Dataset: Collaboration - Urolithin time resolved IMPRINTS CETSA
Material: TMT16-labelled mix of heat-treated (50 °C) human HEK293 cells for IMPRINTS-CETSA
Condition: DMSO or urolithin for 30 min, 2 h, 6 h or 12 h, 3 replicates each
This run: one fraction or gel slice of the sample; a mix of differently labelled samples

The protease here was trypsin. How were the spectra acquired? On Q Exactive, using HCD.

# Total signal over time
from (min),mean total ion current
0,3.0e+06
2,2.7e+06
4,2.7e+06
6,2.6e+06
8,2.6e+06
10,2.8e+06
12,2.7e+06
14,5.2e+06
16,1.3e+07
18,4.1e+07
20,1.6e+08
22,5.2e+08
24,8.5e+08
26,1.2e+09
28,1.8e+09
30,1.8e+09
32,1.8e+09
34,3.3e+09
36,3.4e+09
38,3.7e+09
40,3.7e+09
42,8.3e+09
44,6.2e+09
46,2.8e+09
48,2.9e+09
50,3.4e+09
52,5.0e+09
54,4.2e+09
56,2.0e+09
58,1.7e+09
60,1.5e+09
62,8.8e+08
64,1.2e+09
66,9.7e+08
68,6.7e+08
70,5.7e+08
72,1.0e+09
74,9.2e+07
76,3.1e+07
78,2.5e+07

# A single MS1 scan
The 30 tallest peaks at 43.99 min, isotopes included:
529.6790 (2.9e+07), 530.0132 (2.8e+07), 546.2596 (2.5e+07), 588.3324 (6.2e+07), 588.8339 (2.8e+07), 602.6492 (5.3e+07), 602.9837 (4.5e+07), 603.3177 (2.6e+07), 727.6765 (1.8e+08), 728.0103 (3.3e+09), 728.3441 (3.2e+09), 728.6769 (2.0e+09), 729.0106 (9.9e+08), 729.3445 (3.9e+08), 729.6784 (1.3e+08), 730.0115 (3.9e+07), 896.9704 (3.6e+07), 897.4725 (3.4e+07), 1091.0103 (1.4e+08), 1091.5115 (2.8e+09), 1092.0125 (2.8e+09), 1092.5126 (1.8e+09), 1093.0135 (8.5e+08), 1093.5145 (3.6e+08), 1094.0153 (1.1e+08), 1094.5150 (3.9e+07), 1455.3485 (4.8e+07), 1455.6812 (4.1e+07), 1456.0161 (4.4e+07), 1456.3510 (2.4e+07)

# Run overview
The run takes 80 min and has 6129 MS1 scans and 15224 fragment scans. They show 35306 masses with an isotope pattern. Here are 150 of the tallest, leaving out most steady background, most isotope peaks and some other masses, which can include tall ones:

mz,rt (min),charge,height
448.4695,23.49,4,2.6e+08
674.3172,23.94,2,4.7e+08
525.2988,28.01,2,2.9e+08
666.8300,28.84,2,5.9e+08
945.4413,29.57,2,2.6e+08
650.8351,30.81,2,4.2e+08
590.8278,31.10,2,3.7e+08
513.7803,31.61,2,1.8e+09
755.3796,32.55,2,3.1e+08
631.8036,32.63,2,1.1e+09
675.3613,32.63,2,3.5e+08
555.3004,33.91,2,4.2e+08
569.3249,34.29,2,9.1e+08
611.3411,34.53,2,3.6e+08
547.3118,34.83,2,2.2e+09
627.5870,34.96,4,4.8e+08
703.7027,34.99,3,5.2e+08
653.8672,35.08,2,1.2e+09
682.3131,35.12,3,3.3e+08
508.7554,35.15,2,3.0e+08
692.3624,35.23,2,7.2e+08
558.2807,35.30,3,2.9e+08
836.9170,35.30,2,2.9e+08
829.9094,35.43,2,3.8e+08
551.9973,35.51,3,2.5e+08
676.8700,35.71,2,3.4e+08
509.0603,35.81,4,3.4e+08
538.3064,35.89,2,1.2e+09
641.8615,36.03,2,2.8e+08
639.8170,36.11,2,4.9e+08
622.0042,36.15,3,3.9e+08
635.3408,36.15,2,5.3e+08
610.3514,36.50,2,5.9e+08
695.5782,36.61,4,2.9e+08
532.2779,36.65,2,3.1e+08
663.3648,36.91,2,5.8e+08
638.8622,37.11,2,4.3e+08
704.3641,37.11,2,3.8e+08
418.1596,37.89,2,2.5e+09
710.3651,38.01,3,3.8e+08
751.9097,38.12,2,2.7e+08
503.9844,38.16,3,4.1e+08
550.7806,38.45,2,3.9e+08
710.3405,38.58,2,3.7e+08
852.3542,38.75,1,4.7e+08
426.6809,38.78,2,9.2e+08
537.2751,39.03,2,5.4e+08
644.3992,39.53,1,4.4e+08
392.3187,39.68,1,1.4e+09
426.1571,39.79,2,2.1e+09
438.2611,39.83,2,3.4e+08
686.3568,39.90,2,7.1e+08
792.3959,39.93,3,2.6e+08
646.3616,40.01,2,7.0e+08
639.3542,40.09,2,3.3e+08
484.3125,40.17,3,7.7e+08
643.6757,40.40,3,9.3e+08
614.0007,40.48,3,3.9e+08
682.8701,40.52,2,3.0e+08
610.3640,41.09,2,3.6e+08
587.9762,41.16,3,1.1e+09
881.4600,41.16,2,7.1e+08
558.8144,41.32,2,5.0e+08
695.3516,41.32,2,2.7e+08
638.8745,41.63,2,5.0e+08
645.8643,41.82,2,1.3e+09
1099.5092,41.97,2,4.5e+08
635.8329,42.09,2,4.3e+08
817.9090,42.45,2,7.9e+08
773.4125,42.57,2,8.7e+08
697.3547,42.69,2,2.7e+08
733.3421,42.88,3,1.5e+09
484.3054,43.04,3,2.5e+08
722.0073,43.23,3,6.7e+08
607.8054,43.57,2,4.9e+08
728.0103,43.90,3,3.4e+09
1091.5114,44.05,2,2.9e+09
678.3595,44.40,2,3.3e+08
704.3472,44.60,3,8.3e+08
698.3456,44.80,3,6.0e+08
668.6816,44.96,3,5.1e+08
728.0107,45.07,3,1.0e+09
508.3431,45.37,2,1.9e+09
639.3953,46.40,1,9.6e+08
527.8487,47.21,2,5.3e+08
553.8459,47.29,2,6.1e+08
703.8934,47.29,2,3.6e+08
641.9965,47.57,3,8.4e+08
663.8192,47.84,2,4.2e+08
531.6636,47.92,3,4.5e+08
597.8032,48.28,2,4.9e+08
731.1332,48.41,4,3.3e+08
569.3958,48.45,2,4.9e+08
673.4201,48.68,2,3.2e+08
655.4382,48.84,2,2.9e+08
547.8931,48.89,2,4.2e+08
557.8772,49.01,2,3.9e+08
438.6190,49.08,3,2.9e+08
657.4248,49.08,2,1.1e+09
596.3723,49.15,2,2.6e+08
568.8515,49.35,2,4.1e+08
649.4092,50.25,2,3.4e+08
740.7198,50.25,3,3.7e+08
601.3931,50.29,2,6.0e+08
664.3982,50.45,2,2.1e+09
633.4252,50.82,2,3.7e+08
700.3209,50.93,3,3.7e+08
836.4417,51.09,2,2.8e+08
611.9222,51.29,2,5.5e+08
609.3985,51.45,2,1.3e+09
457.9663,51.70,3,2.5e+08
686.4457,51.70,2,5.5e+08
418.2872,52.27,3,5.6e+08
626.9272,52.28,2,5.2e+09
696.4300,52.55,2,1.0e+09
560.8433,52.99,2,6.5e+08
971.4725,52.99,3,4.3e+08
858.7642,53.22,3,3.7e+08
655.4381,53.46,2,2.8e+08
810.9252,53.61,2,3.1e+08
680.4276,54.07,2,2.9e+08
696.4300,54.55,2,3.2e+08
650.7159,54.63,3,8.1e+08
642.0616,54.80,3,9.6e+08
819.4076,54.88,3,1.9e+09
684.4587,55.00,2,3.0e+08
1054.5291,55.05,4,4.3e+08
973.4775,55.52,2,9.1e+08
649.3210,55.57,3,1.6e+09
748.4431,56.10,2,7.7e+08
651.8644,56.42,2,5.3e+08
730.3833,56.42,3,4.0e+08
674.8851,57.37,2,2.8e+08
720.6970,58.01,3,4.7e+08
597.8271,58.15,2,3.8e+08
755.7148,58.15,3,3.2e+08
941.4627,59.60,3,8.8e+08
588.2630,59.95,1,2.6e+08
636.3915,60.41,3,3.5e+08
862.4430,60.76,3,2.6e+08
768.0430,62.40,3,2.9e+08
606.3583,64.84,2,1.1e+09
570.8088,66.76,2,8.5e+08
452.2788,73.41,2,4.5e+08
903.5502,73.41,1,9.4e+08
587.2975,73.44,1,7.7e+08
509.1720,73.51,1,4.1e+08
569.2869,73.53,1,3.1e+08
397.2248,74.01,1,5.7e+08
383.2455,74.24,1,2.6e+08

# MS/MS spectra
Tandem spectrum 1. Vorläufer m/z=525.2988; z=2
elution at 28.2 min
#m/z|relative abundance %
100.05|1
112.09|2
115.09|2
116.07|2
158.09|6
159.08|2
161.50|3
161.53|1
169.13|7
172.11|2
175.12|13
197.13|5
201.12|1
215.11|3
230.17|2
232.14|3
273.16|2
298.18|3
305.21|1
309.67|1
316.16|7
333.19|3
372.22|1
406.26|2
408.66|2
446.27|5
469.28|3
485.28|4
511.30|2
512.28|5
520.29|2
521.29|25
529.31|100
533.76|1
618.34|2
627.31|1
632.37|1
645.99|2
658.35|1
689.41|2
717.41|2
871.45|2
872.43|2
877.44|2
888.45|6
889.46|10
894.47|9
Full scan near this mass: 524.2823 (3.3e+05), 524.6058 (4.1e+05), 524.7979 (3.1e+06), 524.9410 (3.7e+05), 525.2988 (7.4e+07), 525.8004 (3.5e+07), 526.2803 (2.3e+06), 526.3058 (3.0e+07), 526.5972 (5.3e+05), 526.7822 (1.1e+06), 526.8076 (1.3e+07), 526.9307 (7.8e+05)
Top candidate: [+304.2071]-TDPVTGR 0.98
Ions assigned: y5 (529.31), b2 (521.29), y1 (175.12), y3-NH3 (316.16), int PV-CO (169.13), y1-NH3 (158.09), y5-NH3 (512.28), int PV (197.13), int PVT (298.18), y2-NH3 (215.11), y3 (333.19), y2 (232.14), y5-H2O (511.30), immonium R-NH3 (112.09), b3 (618.34), b1 (406.26), int TG (159.08), a4 (689.41), b4 (717.41), y6-NH3 (627.31), int VT (201.12), intact tag (305.21)

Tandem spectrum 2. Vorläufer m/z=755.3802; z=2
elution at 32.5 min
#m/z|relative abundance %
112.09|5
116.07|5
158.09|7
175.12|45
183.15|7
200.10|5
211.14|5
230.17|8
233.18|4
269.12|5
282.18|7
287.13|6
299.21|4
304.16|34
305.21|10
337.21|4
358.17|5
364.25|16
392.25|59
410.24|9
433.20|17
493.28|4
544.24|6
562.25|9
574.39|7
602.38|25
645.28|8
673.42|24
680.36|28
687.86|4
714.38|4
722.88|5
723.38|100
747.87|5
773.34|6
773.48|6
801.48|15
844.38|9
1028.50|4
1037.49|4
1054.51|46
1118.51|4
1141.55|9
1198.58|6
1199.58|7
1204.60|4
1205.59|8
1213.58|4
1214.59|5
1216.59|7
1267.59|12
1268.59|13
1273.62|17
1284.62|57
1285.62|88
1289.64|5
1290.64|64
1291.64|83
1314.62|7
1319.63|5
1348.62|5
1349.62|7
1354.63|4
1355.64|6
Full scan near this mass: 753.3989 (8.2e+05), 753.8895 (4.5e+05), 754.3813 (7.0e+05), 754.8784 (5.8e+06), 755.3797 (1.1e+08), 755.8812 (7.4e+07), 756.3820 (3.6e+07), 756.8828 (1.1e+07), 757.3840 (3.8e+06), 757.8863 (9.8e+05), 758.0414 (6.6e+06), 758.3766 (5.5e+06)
Top candidate: [+304.2071]-SPLAQM[+15.9949]EEER 0.99
Ions assigned: parent-CH4SO^2 (723.38), b1 (392.25), y9-CH4SO (1054.51), y1 (175.12), y2 (304.16), b3 (602.38), b4 (673.42), y3 (433.20), a1 (364.25), b5 (801.48), intact tag (305.21), y4 (562.25), y7-CH4SO (844.38), int PLAQ (410.24), y5-CH4SO (645.28), y1-NH3 (158.09), a3 (574.39), int PLA (282.18), y2-NH3 (287.13), a5 (773.48), y4-H2O (544.24), y6-CH4SO (773.34), immonium R-NH3 (112.09), y9 (1118.51)

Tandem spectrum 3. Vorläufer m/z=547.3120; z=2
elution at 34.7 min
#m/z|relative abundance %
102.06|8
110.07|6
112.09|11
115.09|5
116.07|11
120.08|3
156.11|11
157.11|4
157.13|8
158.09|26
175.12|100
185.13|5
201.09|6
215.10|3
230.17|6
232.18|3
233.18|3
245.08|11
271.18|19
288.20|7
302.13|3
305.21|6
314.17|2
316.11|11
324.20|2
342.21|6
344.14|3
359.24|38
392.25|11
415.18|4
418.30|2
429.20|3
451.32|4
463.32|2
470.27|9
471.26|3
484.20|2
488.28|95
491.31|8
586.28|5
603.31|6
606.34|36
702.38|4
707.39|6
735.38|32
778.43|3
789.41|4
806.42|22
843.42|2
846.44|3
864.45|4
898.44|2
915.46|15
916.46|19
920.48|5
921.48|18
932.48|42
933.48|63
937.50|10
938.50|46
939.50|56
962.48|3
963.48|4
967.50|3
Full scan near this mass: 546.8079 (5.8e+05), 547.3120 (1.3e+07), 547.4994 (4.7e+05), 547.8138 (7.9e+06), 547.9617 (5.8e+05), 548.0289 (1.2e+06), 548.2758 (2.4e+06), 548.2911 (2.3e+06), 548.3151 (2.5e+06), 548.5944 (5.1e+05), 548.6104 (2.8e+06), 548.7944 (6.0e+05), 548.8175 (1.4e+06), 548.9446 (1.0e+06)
Top candidate: [+304.2071]-SVDEALR 0.99
Ions assigned: y1 (175.12), y4 (488.28), y3 (359.24), b3 (606.34), b4 (735.38), y1-NH3 (158.09), b5 (806.42), y2-NH3 (271.18), int DEA (316.11), b1 (392.25), int DE (245.08), immonium R-NH3 (112.09), y4-H2O (470.27), immonium E (102.06), b2 (491.31), int AL-CO (157.13), y2 (288.20), intact tag (305.21), a4 (707.39), int EA (201.09), y3-NH3 (342.21), y5 (603.31), int AL (185.13), y5-NH3 (586.28), y6 (702.38), int VDEA (415.18), y1-H2O (157.11), int VDE (344.14), int VD (215.10), int DEAL (429.20), y4-NH3 (471.26), int EAL (314.17), a2 (463.32)

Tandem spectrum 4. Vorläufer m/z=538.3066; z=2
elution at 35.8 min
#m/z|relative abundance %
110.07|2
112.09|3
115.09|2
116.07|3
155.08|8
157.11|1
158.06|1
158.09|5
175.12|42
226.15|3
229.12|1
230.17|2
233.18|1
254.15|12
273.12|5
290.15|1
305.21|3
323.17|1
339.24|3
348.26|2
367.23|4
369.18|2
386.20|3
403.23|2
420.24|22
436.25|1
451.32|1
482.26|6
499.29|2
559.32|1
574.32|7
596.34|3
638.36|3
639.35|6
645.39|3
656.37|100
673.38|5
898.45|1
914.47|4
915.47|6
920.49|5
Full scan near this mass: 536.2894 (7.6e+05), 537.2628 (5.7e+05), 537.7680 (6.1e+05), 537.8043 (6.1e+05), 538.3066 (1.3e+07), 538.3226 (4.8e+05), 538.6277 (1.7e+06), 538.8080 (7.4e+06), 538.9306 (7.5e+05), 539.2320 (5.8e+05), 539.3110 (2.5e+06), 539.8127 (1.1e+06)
Top candidate: [+304.2071]-DPGVLDR 0.99
Ions assigned: y6 (656.37), y1 (175.12), b1 (420.24), int PGV (254.15), int PG (155.08), b3 (574.32), y6-NH3 (639.35), int PGVLD (482.26), y1-NH3 (158.09), b4 (673.38), y2-NH3 (273.12), int PGVL (367.23), y6-H2O (638.36), a4 (645.39), y3-NH3 (386.20), immonium R-NH3 (112.09), intact tag (305.21), b2-H2O (499.29), y3 (403.23), y2 (290.15), int LD (229.12), y1-H2O (157.11), y5 (559.32)

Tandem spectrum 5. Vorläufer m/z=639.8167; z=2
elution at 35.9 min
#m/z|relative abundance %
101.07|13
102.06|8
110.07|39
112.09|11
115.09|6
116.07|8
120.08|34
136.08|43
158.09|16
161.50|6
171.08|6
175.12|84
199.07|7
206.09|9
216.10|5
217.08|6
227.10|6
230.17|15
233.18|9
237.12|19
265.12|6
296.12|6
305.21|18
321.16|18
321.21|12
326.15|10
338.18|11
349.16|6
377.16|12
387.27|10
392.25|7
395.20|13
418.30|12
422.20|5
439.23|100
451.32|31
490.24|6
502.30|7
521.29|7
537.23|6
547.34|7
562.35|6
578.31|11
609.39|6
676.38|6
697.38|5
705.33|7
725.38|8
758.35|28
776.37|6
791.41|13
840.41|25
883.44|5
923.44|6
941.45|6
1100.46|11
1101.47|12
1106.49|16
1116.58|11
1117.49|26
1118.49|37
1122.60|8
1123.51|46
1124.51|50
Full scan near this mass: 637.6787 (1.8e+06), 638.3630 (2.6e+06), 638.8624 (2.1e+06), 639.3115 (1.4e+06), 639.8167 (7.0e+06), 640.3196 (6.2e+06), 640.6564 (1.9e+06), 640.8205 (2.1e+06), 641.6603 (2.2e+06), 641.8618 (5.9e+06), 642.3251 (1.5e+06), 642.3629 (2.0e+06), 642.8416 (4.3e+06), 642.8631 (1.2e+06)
Top candidate: [+304.2071]-SEGFDTYR 0.99
Ions assigned: y3 (439.23), y1 (175.12), immonium Y (136.08), immonium F (120.08), y6 (758.35), b5 (840.41), int TY-CO (237.12), y2-NH3 (321.16), intact tag (305.21), y1-NH3 (158.09), immonium R-NH3 (112.09), b3 (578.31), y2 (338.18), immonium E (102.06), b4 (725.38), int DT-H2O (199.07), b2 (521.29), b1 (392.25), int TY (265.12), b6-H2O (923.44), b6 (941.45), y4-NH3 (537.23), int DT (217.08), a4 (697.38), y3-NH3 (422.20)

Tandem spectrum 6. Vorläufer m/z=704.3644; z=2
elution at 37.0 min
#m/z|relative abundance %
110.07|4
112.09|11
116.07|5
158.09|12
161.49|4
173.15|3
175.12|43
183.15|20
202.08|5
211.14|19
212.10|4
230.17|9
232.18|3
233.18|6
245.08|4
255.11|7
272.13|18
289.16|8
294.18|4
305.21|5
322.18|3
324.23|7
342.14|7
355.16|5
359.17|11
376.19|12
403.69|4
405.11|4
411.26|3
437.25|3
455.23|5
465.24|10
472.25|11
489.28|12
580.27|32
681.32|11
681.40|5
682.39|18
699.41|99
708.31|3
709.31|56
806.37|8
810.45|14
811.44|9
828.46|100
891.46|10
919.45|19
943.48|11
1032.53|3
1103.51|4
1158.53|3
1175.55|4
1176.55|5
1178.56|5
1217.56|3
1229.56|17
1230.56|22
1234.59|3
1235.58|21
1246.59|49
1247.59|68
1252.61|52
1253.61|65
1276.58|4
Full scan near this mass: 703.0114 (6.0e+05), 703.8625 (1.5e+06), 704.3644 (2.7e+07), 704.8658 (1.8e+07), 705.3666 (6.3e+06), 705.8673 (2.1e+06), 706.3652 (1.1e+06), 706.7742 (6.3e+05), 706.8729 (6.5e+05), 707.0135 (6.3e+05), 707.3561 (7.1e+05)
Top candidate: [+304.2071]-C[+57.0215]DEPILSNR 0.99
Ions assigned: y7 (828.46), y6 (699.41), b3 (709.31), y1 (175.12), b2 (580.27), int PI-CO (183.15), b5 (919.45), int PI (211.14), y2-NH3 (272.13), y6-NH3 (682.39), y7-H2O (810.45), y3 (376.19), y1-NH3 (158.09), y4 (489.28), y3-NH3 (359.17), immonium R-NH3 (112.09), a3 (681.32), y8 (943.48), a5 (891.46), b1 (465.24), b4 (806.37), y2 (289.16), int PIL (324.23), intact tag (305.21), int SN (202.08), y6-H2O (681.40), int DE (245.08), int PILS (411.26), a1 (437.25), b6 (1032.53)

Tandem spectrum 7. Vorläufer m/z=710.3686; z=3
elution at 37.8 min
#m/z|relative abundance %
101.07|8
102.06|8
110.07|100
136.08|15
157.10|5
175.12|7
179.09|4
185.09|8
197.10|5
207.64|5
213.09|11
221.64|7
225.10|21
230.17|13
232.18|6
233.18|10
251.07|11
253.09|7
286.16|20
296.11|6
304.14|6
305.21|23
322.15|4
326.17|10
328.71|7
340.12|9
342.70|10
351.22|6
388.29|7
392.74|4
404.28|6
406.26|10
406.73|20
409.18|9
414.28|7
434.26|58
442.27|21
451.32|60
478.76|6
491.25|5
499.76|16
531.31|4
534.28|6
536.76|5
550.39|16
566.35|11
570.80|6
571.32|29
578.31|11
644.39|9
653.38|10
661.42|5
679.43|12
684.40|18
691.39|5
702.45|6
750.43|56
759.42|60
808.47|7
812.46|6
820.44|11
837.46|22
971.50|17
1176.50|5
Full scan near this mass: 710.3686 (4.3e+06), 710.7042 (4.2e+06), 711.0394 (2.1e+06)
Top candidate: [+304.2071]-EPLDPDPSHSPSDK[+304.2071] 0.99
Ions assigned: immonium H (110.07), b4 (759.42), y1 (451.32), b1 (434.26), y4 (750.43), intact tag (305.21), y5 (837.46), int SH (225.10), b6 (971.50), y2 (566.35), int DP (213.09), y5-NH3 (820.44), int PLD (326.17), a1 (406.26), y3 (653.38), b3 (644.39), int PSHS (409.18), int PS (185.09), immonium E (102.06), y6-H2O^2 (478.76), int PSH-H2O (304.14), y8-H2O^2 (570.80), int PS-CO (157.10), int SH-CO (197.10), int PSH (322.15), b2 (531.31)

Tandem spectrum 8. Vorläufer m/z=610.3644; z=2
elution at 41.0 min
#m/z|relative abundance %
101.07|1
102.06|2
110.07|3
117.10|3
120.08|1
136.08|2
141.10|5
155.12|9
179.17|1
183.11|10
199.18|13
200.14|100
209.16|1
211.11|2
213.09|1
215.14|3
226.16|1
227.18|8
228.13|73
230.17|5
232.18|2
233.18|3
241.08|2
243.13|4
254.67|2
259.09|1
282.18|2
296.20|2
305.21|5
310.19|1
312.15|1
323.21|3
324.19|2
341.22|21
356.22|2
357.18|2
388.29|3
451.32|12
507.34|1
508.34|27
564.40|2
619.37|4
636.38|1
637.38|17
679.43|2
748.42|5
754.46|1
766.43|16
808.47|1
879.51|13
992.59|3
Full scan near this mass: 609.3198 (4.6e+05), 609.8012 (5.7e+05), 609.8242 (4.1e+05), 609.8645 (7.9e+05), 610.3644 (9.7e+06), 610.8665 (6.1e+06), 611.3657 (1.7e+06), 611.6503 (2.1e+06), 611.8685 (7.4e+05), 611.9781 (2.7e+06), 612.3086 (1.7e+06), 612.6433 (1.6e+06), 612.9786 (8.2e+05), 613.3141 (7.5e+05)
Top candidate: NIILEEGK[+304.2071] 0.99
Ions assigned: a2 (200.14), b2 (228.13), y2 (508.34), b3 (341.22), y3 (637.38), y4 (766.43), y5 (879.51), int II-CO (199.18), y1 (451.32), int II (227.18), intact tag (305.21), y4-H2O (748.42), int LE (243.13), y3-H2O (619.37), int LE-CO (215.14), y6 (992.59), b3-H2O (323.21), immonium E (102.06), b2-NH3 (211.11), b3-NH3 (324.19), int EE-H2O (241.08), int ILE (356.22), int EE (259.09)

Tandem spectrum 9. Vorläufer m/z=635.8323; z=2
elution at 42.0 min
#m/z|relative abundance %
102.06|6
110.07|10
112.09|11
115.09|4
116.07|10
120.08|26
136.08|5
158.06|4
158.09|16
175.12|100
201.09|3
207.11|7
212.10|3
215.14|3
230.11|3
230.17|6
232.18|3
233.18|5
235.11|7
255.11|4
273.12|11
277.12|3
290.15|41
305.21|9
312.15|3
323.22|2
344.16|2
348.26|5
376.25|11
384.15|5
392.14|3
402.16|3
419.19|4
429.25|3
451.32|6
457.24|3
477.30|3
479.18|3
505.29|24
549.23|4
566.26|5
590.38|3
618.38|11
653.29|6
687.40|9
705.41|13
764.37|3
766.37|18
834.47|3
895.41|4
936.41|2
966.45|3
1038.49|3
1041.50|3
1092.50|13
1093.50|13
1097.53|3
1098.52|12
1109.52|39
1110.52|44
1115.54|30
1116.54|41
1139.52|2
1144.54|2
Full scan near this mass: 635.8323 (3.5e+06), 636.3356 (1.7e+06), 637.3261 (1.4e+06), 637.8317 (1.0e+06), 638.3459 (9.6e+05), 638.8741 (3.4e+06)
Top candidate: [+304.2071]-AEISFEDR 0.99
Ions assigned: y1 (175.12), y2 (290.15), immonium F (120.08), b2 (505.29), y6 (766.37), y1-NH3 (158.09), b4 (705.41), y2-NH3 (273.12), b1 (376.25), immonium R-NH3 (112.09), b3 (618.38), intact tag (305.21), b4-H2O (687.40), int SF (235.11), int SF-CO (207.11), y5 (653.29), immonium E (102.06), y4 (566.26), a1 (348.26), y7 (895.41), y4-NH3 (549.23), y3 (419.19), y3-NH3 (402.16), int FE (277.12), a2 (477.30), a3 (590.38), int SFED (479.18), int FED (392.14), b5-H2O (834.47)

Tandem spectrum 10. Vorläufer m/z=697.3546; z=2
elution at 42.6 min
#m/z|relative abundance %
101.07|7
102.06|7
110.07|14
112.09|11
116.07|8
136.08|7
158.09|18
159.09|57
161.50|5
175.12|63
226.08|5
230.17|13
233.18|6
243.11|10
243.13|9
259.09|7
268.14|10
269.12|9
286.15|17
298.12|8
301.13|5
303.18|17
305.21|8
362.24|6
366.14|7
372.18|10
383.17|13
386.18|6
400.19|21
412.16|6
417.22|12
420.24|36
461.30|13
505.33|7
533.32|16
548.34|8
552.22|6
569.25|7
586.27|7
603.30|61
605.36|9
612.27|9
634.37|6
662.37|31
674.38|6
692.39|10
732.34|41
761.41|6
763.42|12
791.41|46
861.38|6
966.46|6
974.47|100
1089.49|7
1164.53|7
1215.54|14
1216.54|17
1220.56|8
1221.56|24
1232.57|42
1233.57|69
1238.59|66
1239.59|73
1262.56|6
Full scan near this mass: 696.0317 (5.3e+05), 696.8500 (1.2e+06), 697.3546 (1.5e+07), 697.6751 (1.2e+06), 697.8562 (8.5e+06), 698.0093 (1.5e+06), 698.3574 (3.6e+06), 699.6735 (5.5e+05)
Top candidate: [+304.2071]-DLEEWNQR 0.99
Ions assigned: y7 (974.47), y1 (175.12), y4 (603.30), immonium W (159.09), b4 (791.41), y5 (732.34), b1 (420.24), b3 (662.37), y3-NH3 (400.19), y1-NH3 (158.09), y2-NH3 (286.15), y2 (303.18), b2 (533.32), y3 (417.22), a4 (763.42), immonium R-NH3 (112.09), int NQ (243.11), int LEE (372.18), int LE (243.13), intact tag (305.21), y4-NH3 (586.27), immonium E (102.06), immonium Q (101.07), int EE (259.09), a2 (505.33), y6 (861.38), a3 (634.37), int WN (301.13)

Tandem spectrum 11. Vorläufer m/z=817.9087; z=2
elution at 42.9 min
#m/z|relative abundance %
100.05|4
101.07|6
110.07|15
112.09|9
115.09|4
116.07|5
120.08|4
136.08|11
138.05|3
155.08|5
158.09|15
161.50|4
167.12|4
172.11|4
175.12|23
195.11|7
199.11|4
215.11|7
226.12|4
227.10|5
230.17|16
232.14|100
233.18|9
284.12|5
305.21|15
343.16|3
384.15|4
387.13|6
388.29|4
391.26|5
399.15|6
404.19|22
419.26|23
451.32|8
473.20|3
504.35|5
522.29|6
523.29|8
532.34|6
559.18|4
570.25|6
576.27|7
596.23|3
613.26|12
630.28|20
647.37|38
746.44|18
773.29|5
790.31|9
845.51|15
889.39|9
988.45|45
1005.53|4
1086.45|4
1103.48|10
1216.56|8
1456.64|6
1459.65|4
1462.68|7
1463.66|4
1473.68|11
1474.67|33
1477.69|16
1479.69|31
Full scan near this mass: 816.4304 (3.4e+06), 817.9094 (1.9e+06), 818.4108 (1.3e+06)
Top candidate: [+304.2071]-NIDVVC[+57.0215]PEGDGR 0.99
Ions assigned: y2 (232.14), y9 (988.45), b3 (647.37), b1 (419.26), y1 (175.12), y4 (404.19), y6 (630.28), b4 (746.44), b5 (845.51), intact tag (305.21), y1-NH3 (158.09), y6-NH3 (613.26), y10 (1103.48), y7 (790.31), y8 (889.39), immonium R-NH3 (112.09), y11 (1216.56), y2-NH3 (215.11), int C[+57.0215]PE (387.13), int PEGD (399.15), b2 (532.34), y7-NH3 (773.29), a1 (391.26), int PE (227.10), a2 (504.35), int PEG (284.12), int PE-CO (199.11), y10-NH3 (1086.45), b6 (1005.53)

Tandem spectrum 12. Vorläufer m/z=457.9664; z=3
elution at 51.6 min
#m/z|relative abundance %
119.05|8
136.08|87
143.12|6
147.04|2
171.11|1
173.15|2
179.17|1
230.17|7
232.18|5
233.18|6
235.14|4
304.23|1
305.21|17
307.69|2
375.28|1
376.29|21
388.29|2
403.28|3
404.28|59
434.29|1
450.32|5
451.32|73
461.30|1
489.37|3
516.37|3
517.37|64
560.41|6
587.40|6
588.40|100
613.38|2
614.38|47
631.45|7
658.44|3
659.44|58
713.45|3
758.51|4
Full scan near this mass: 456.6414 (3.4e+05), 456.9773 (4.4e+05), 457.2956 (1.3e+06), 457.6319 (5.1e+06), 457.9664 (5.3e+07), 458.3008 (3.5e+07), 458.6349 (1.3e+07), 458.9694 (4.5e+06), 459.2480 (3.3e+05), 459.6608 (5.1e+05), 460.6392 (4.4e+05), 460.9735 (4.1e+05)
Top candidate: [+304.2071]-VLAAVYK[+304.2071] 0.99
Ions assigned: b3 (588.40), immonium Y (136.08), y1 (451.32), b2 (517.37), b1 (404.28), b4 (659.44), y2 (614.38), a1 (376.29), intact tag (305.21), a4 (631.45), a3 (560.41), int AV-CO (143.12), b5 (758.51), y3 (713.45), a2 (489.37), y2^2 (307.69), y1-NH3 (434.29), int AV (171.11)

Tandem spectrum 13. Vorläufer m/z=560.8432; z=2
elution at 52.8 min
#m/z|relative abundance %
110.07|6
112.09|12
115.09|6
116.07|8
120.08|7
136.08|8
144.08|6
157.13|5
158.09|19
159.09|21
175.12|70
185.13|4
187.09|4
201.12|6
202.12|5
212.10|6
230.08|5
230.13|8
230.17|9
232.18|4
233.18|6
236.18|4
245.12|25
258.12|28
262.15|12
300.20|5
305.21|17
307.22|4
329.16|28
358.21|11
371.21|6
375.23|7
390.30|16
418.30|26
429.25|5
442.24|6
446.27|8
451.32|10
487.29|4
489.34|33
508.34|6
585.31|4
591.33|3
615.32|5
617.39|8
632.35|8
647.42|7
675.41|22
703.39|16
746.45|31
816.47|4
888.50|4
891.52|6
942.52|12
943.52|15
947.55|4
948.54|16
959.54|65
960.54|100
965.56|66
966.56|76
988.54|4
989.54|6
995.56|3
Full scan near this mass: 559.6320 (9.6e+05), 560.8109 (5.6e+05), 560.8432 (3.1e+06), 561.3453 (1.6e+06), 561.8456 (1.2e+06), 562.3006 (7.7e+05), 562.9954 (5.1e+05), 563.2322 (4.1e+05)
Top candidate: [+304.2071]-IAWALSR 0.99
Ions assigned: y1 (175.12), b2 (489.34), b4 (746.45), int AWA (329.16), b1 (418.30), y2-NH3 (245.12), b3 (675.41), immonium W (159.09), y1-NH3 (158.09), intact tag (305.21), a1 (390.30), y6 (703.39), y2 (262.15), immonium R-NH3 (112.09), y3-NH3 (358.21), y5 (632.35), y4 (446.27), y3 (375.23), a3 (647.42), int AWAL (442.24), int WAL (371.21), y5-NH3 (615.32), y4-NH3 (429.25)

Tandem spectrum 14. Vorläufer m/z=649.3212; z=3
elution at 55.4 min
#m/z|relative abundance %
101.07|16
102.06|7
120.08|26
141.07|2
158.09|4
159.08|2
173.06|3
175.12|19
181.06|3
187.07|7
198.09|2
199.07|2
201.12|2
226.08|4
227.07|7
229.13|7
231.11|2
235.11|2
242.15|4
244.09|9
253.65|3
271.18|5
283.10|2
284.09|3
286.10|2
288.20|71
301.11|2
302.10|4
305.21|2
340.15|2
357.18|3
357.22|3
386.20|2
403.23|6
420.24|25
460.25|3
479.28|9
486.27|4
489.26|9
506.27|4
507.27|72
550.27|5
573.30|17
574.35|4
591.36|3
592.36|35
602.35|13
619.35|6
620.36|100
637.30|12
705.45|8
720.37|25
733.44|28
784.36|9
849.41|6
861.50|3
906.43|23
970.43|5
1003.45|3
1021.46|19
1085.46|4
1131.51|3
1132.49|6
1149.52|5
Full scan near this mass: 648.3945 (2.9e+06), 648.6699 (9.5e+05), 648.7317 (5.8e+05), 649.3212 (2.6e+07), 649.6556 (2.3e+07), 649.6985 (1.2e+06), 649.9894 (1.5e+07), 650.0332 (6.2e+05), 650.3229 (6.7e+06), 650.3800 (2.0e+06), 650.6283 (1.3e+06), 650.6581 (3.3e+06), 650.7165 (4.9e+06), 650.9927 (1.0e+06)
Top candidate: [+304.2071]-DSLLQDGEFSM[+15.9949]DLR 0.99
Ions assigned: b3 (620.36), b2 (507.27), y2 (288.20), a3 (592.36), b4 (733.44), immonium F (120.08), y6-CH4SO (720.37), b1 (420.24), y8-CH4SO (906.43), y1 (175.12), y9-CH4SO (1021.46), y5-CH4SO (573.30), immonium Q (101.07), b3-H2O (602.35), y5 (637.30), int QD (244.09), b2-H2O (489.26), y6 (784.36), a2 (479.28), a4 (705.45), int GE (187.07), immonium E (102.06), y3 (403.23), y7-CH4SO (849.41), y10-CH4SO (1149.52), y8 (970.43), y4 (550.27), y2-NH3 (271.18), y1-NH3 (158.09), int DGE (302.10), int LQ (242.15), y4-CH4SO (486.27), y9 (1085.46), int DGE-H2O (284.09), int DG (173.06), b5 (861.50), int LQD (357.18), int FS (235.11), int QDG (301.11), intact tag (305.21), y3-NH3 (386.20), int SL (201.12), int GE-CO (159.08)

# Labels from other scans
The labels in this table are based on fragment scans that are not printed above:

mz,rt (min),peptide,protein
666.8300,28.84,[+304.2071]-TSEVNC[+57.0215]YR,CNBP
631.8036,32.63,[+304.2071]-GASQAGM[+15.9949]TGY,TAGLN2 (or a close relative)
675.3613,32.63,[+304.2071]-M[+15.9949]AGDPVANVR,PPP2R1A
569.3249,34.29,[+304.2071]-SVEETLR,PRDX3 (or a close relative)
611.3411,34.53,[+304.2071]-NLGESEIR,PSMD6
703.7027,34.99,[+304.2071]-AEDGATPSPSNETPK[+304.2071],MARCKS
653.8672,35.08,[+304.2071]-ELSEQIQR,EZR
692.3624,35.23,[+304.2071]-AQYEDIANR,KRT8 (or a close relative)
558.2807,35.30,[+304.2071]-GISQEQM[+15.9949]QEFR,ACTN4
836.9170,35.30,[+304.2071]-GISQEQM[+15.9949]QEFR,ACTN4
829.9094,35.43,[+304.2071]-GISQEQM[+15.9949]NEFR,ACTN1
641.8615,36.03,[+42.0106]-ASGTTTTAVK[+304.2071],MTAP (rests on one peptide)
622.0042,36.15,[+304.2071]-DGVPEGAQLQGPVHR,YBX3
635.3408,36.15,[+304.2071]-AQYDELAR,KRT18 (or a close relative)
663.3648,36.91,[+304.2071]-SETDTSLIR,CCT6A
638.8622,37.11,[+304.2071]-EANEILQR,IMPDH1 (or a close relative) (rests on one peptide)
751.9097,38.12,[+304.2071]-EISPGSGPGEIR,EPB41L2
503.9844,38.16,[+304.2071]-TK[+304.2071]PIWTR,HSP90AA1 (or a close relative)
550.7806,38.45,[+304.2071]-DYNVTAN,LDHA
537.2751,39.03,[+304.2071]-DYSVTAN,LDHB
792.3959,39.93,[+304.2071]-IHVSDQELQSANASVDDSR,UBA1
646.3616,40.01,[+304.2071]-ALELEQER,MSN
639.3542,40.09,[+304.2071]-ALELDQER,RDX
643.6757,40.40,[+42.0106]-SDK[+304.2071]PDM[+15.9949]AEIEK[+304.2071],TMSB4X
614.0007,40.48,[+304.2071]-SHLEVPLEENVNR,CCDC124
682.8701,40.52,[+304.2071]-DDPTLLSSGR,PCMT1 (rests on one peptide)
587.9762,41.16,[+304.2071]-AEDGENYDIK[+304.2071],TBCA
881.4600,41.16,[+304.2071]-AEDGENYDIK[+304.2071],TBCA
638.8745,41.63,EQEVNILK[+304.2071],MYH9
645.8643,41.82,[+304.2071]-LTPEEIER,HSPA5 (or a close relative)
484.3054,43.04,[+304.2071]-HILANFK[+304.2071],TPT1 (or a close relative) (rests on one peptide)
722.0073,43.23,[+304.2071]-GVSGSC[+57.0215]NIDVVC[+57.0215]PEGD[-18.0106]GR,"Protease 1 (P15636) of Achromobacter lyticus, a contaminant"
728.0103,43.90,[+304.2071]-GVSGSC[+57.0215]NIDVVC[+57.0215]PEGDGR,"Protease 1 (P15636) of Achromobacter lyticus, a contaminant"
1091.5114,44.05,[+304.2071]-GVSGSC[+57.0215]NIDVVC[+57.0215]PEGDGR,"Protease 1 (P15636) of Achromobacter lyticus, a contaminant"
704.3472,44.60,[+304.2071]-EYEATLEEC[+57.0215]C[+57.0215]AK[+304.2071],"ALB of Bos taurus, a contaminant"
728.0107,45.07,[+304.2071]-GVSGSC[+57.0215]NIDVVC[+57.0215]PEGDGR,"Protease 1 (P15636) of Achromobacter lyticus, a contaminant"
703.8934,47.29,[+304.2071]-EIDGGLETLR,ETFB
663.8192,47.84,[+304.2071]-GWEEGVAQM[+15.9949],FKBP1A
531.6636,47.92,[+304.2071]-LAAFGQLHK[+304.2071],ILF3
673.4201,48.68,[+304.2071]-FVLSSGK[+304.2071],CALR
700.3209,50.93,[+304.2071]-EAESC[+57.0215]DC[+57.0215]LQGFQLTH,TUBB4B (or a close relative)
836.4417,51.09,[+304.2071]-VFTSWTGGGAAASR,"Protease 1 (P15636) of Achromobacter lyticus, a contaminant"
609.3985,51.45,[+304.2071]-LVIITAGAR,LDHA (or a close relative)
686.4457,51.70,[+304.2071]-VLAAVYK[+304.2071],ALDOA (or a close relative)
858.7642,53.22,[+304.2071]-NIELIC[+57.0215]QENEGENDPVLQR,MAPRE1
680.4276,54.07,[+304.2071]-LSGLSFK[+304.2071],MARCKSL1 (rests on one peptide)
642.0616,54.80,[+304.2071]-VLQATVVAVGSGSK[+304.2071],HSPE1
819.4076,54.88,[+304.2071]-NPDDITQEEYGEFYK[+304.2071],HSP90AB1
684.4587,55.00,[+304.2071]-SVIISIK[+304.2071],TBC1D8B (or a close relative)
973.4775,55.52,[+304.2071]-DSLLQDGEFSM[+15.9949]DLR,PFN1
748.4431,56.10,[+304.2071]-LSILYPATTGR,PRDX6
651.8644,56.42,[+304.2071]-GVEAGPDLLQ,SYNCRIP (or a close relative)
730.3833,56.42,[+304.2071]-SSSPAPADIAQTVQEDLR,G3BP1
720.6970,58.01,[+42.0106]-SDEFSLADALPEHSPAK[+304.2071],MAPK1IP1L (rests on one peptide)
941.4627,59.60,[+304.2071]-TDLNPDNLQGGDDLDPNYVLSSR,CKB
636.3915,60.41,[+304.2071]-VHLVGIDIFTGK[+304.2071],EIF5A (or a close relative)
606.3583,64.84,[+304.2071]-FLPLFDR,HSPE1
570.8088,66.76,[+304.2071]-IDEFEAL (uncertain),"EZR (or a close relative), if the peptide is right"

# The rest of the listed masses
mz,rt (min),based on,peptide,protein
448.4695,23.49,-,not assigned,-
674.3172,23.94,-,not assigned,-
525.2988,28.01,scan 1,[+304.2071]-TDPVTGR,HNRNPDL
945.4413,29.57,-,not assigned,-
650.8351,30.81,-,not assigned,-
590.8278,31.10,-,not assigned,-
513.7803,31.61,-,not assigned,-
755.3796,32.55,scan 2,[+304.2071]-SPLAQM[+15.9949]EEER,SEPTIN7
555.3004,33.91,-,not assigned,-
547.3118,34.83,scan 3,[+304.2071]-SVDEALR,PRDX2 (or a close relative)
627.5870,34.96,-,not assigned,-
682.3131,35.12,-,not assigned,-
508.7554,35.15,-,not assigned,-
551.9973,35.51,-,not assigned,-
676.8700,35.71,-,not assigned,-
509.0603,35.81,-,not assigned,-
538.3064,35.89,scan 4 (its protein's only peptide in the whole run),[+304.2071]-DPGVLDR,S100A11 (rests on one peptide)
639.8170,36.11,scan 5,[+304.2071]-SEGFDTYR,PCNA
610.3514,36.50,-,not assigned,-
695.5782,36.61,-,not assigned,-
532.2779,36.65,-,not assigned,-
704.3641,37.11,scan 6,[+304.2071]-C[+57.0215]DEPILSNR,PEBP1
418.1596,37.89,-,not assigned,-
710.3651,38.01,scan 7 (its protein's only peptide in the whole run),[+304.2071]-EPLDPDPSHSPSDK[+304.2071],TOR1AIP2 (rests on one peptide)
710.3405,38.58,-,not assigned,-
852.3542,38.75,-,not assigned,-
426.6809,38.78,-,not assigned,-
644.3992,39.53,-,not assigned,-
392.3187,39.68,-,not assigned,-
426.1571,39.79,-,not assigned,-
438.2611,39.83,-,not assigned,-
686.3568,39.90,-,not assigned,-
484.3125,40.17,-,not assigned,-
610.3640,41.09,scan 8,NIILEEGK[+304.2071],CFL1
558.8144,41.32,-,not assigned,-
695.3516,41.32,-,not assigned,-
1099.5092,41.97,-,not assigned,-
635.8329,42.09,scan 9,[+304.2071]-AEISFEDR,FLNA
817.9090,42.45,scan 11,[+304.2071]-NIDVVC[+57.0215]PEGDGR,"Protease 1 (P15636) of Achromobacter lyticus, a contaminant"
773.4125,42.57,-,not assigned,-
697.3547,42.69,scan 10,[+304.2071]-DLEEWNQR,CLTB
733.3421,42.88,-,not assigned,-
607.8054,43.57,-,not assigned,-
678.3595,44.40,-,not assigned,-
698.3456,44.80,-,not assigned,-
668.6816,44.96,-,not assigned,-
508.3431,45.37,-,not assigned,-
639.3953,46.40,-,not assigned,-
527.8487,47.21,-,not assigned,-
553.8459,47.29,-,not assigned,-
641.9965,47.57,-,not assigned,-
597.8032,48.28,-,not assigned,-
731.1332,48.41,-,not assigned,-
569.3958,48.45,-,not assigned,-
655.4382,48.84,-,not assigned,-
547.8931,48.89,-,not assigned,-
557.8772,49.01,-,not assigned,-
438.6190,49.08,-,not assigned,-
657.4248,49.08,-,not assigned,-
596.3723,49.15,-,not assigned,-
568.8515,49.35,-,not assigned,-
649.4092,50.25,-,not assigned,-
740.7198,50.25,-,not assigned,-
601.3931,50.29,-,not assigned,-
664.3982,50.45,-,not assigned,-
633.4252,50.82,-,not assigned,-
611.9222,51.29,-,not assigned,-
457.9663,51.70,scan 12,[+304.2071]-VLAAVYK[+304.2071],ALDOA (or a close relative)
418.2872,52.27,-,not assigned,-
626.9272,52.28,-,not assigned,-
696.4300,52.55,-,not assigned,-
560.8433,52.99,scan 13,[+304.2071]-IAWALSR,GLO1
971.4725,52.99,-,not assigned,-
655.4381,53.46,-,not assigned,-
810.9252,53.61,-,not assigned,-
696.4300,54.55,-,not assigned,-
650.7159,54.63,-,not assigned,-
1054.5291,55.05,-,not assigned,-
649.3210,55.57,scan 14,[+304.2071]-DSLLQDGEFSM[+15.9949]DLR,PFN1
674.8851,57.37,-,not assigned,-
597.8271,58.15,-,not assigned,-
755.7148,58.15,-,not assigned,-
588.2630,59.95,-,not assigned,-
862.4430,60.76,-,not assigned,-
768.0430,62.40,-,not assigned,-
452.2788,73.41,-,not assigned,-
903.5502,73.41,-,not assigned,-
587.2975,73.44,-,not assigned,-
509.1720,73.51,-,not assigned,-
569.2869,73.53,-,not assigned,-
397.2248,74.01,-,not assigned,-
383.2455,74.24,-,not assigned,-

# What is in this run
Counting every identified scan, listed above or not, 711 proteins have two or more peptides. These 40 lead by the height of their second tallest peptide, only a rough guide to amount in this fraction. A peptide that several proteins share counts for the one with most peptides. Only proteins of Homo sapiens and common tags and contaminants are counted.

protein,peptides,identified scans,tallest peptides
"Tubulin-specific chaperone A (TBCA, O75347)",3,11,1.3e+09 1.1e+09 2.1e+08
"10 kDa heat shock protein, mitochondrial (HSPE1, P61604)",4,7,1.1e+09 9.6e+08 4.1e+07
"Ezrin (EZR, P15311)",9,14,1.2e+09 8.5e+08 1.1e+08
"Protease 1 (P15636, Achromobacter lyticus), a common contaminant",27,67,3.4e+09 7.9e+08 2.8e+08
"Filamin-A (FLNA, P21333)",26,35,7.4e+08 4.9e+08 4.3e+08
"L-lactate dehydrogenase A chain (LDHA, P00338)",6,11,1.3e+09 3.9e+08 9.9e+07
"Tubulin beta-4B chain (TUBB4B, P68371)",11,13,4.9e+08 3.7e+08 4.2e+07
"Annexin A1 (ANXA1, P04083)",8,13,1.4e+09 2.6e+08 8.4e+07
"ATP-citrate synthase (ACLY, P53396)",7,9,2.4e+08 2.3e+08 4.5e+07
"Keratin, type I cytoskeletal 18 (KRT18, P05783)",5,6,5.3e+08 2.3e+08 1.8e+08
"Actin, cytoplasmic 2 (ACTG1, P63261)",15,22,3.3e+08 2.2e+08 3.0e+07
"Ras GTPase-activating protein-binding protein 1 (G3BP1, Q13283)",3,5,4.0e+08 2.1e+08 3.4e+06
"Profilin-1 (PFN1, P07737)",4,10,1.6e+09 2.0e+08 1.5e+07
"Thioredoxin (TXN, P10599)",2,3,2.2e+08 2.0e+08
"26S proteasome non-ATPase regulatory subunit 6 (PSMD6, Q15008)",6,9,3.6e+08 1.8e+08 1.4e+08
"Ribonuclease inhibitor (RNH1, P13489)",4,7,1.8e+08 1.8e+08 1.7e+08
"Serine--tRNA ligase, cytoplasmic (SARS1, P49591)",2,2,1.9e+08 1.8e+08
"Peptidyl-prolyl cis-trans isomerase A (PPIA, P62937)",5,12,2.3e+08 1.6e+08 1.5e+07
"Far upstream element-binding protein 2 (KHSRP, Q92945)",8,10,1.8e+08 1.6e+08 3.9e+07
"Heat shock protein HSP 90-alpha (HSP90AA1, P07900)",13,19,4.1e+08 1.5e+08 7.5e+07
"Transcription intermediary factor 1-beta (TRIM28, Q13263)",5,7,2.3e+08 1.5e+08 4.8e+06
"Interleukin enhancer-binding factor 3 (ILF3, Q12906)",7,10,4.5e+08 1.4e+08 2.2e+07
"Proteasome subunit beta type-6 (PSMB6, P28072)",2,3,2.1e+08 1.4e+08
"Fatty acid synthase (FASN, P49327)",8,14,1.5e+08 1.3e+08 1.1e+08
"ATP-binding cassette sub-family F member 1 (ABCF1, Q8NE71)",4,7,2.1e+08 1.3e+08 1.6e+07
"Vimentin (VIM, P08670)",4,7,2.3e+08 1.3e+08 6.2e+07
"Alpha-enolase (ENO1, P06733)",8,12,1.4e+08 1.2e+08 7.0e+07
"Heterogeneous nuclear ribonucleoprotein D0 (HNRNPD, Q14103)",5,8,1.4e+08 1.2e+08 3.3e+07
"Splicing factor U2AF 65 kDa subunit (U2AF2, P26368)",2,3,1.8e+08 1.2e+08
"Myosin-9 (MYH9, P35579)",31,42,5.0e+08 1.1e+08 8.9e+07
"Thioredoxin domain-containing protein 5 (TXNDC5, Q8NBS9)",7,11,2.3e+08 1.1e+08 3.1e+07
"Vinculin (VCL, P18206)",7,8,1.5e+08 1.1e+08 2.0e+07
"T-complex protein 1 subunit gamma (CCT3, P49368)",5,7,1.2e+09 1.1e+08 1.4e+07
"Radixin (RDX, P35241)",4,5,3.3e+08 1.1e+08 1.0e+07
"Septin-11 (SEPTIN11, Q9NVA2)",4,5,1.4e+08 1.1e+08 1.0e+08
"6-phosphogluconate dehydrogenase, decarboxylating (PGD, P52209)",3,4,2.2e+08 1.1e+08 8.9e+06
"Pyruvate kinase PKM (PKM, P14618)",10,17,1.3e+08 1.0e+08 5.5e+07
"Heterogeneous nuclear ribonucleoprotein A3 (HNRNPA3, P51991)",6,11,2.1e+08 9.7e+07 4.6e+07
"Heat shock protein HSP 90-beta (HSP90AB1, P08238)",7,15,1.9e+09 9.6e+07 2.1e+07
"Ubiquitin-ribosomal protein eL40 fusion protein (UBA52, P62987) (or a close relative)",5,13,1.0e+08 9.4e+07 1.4e+07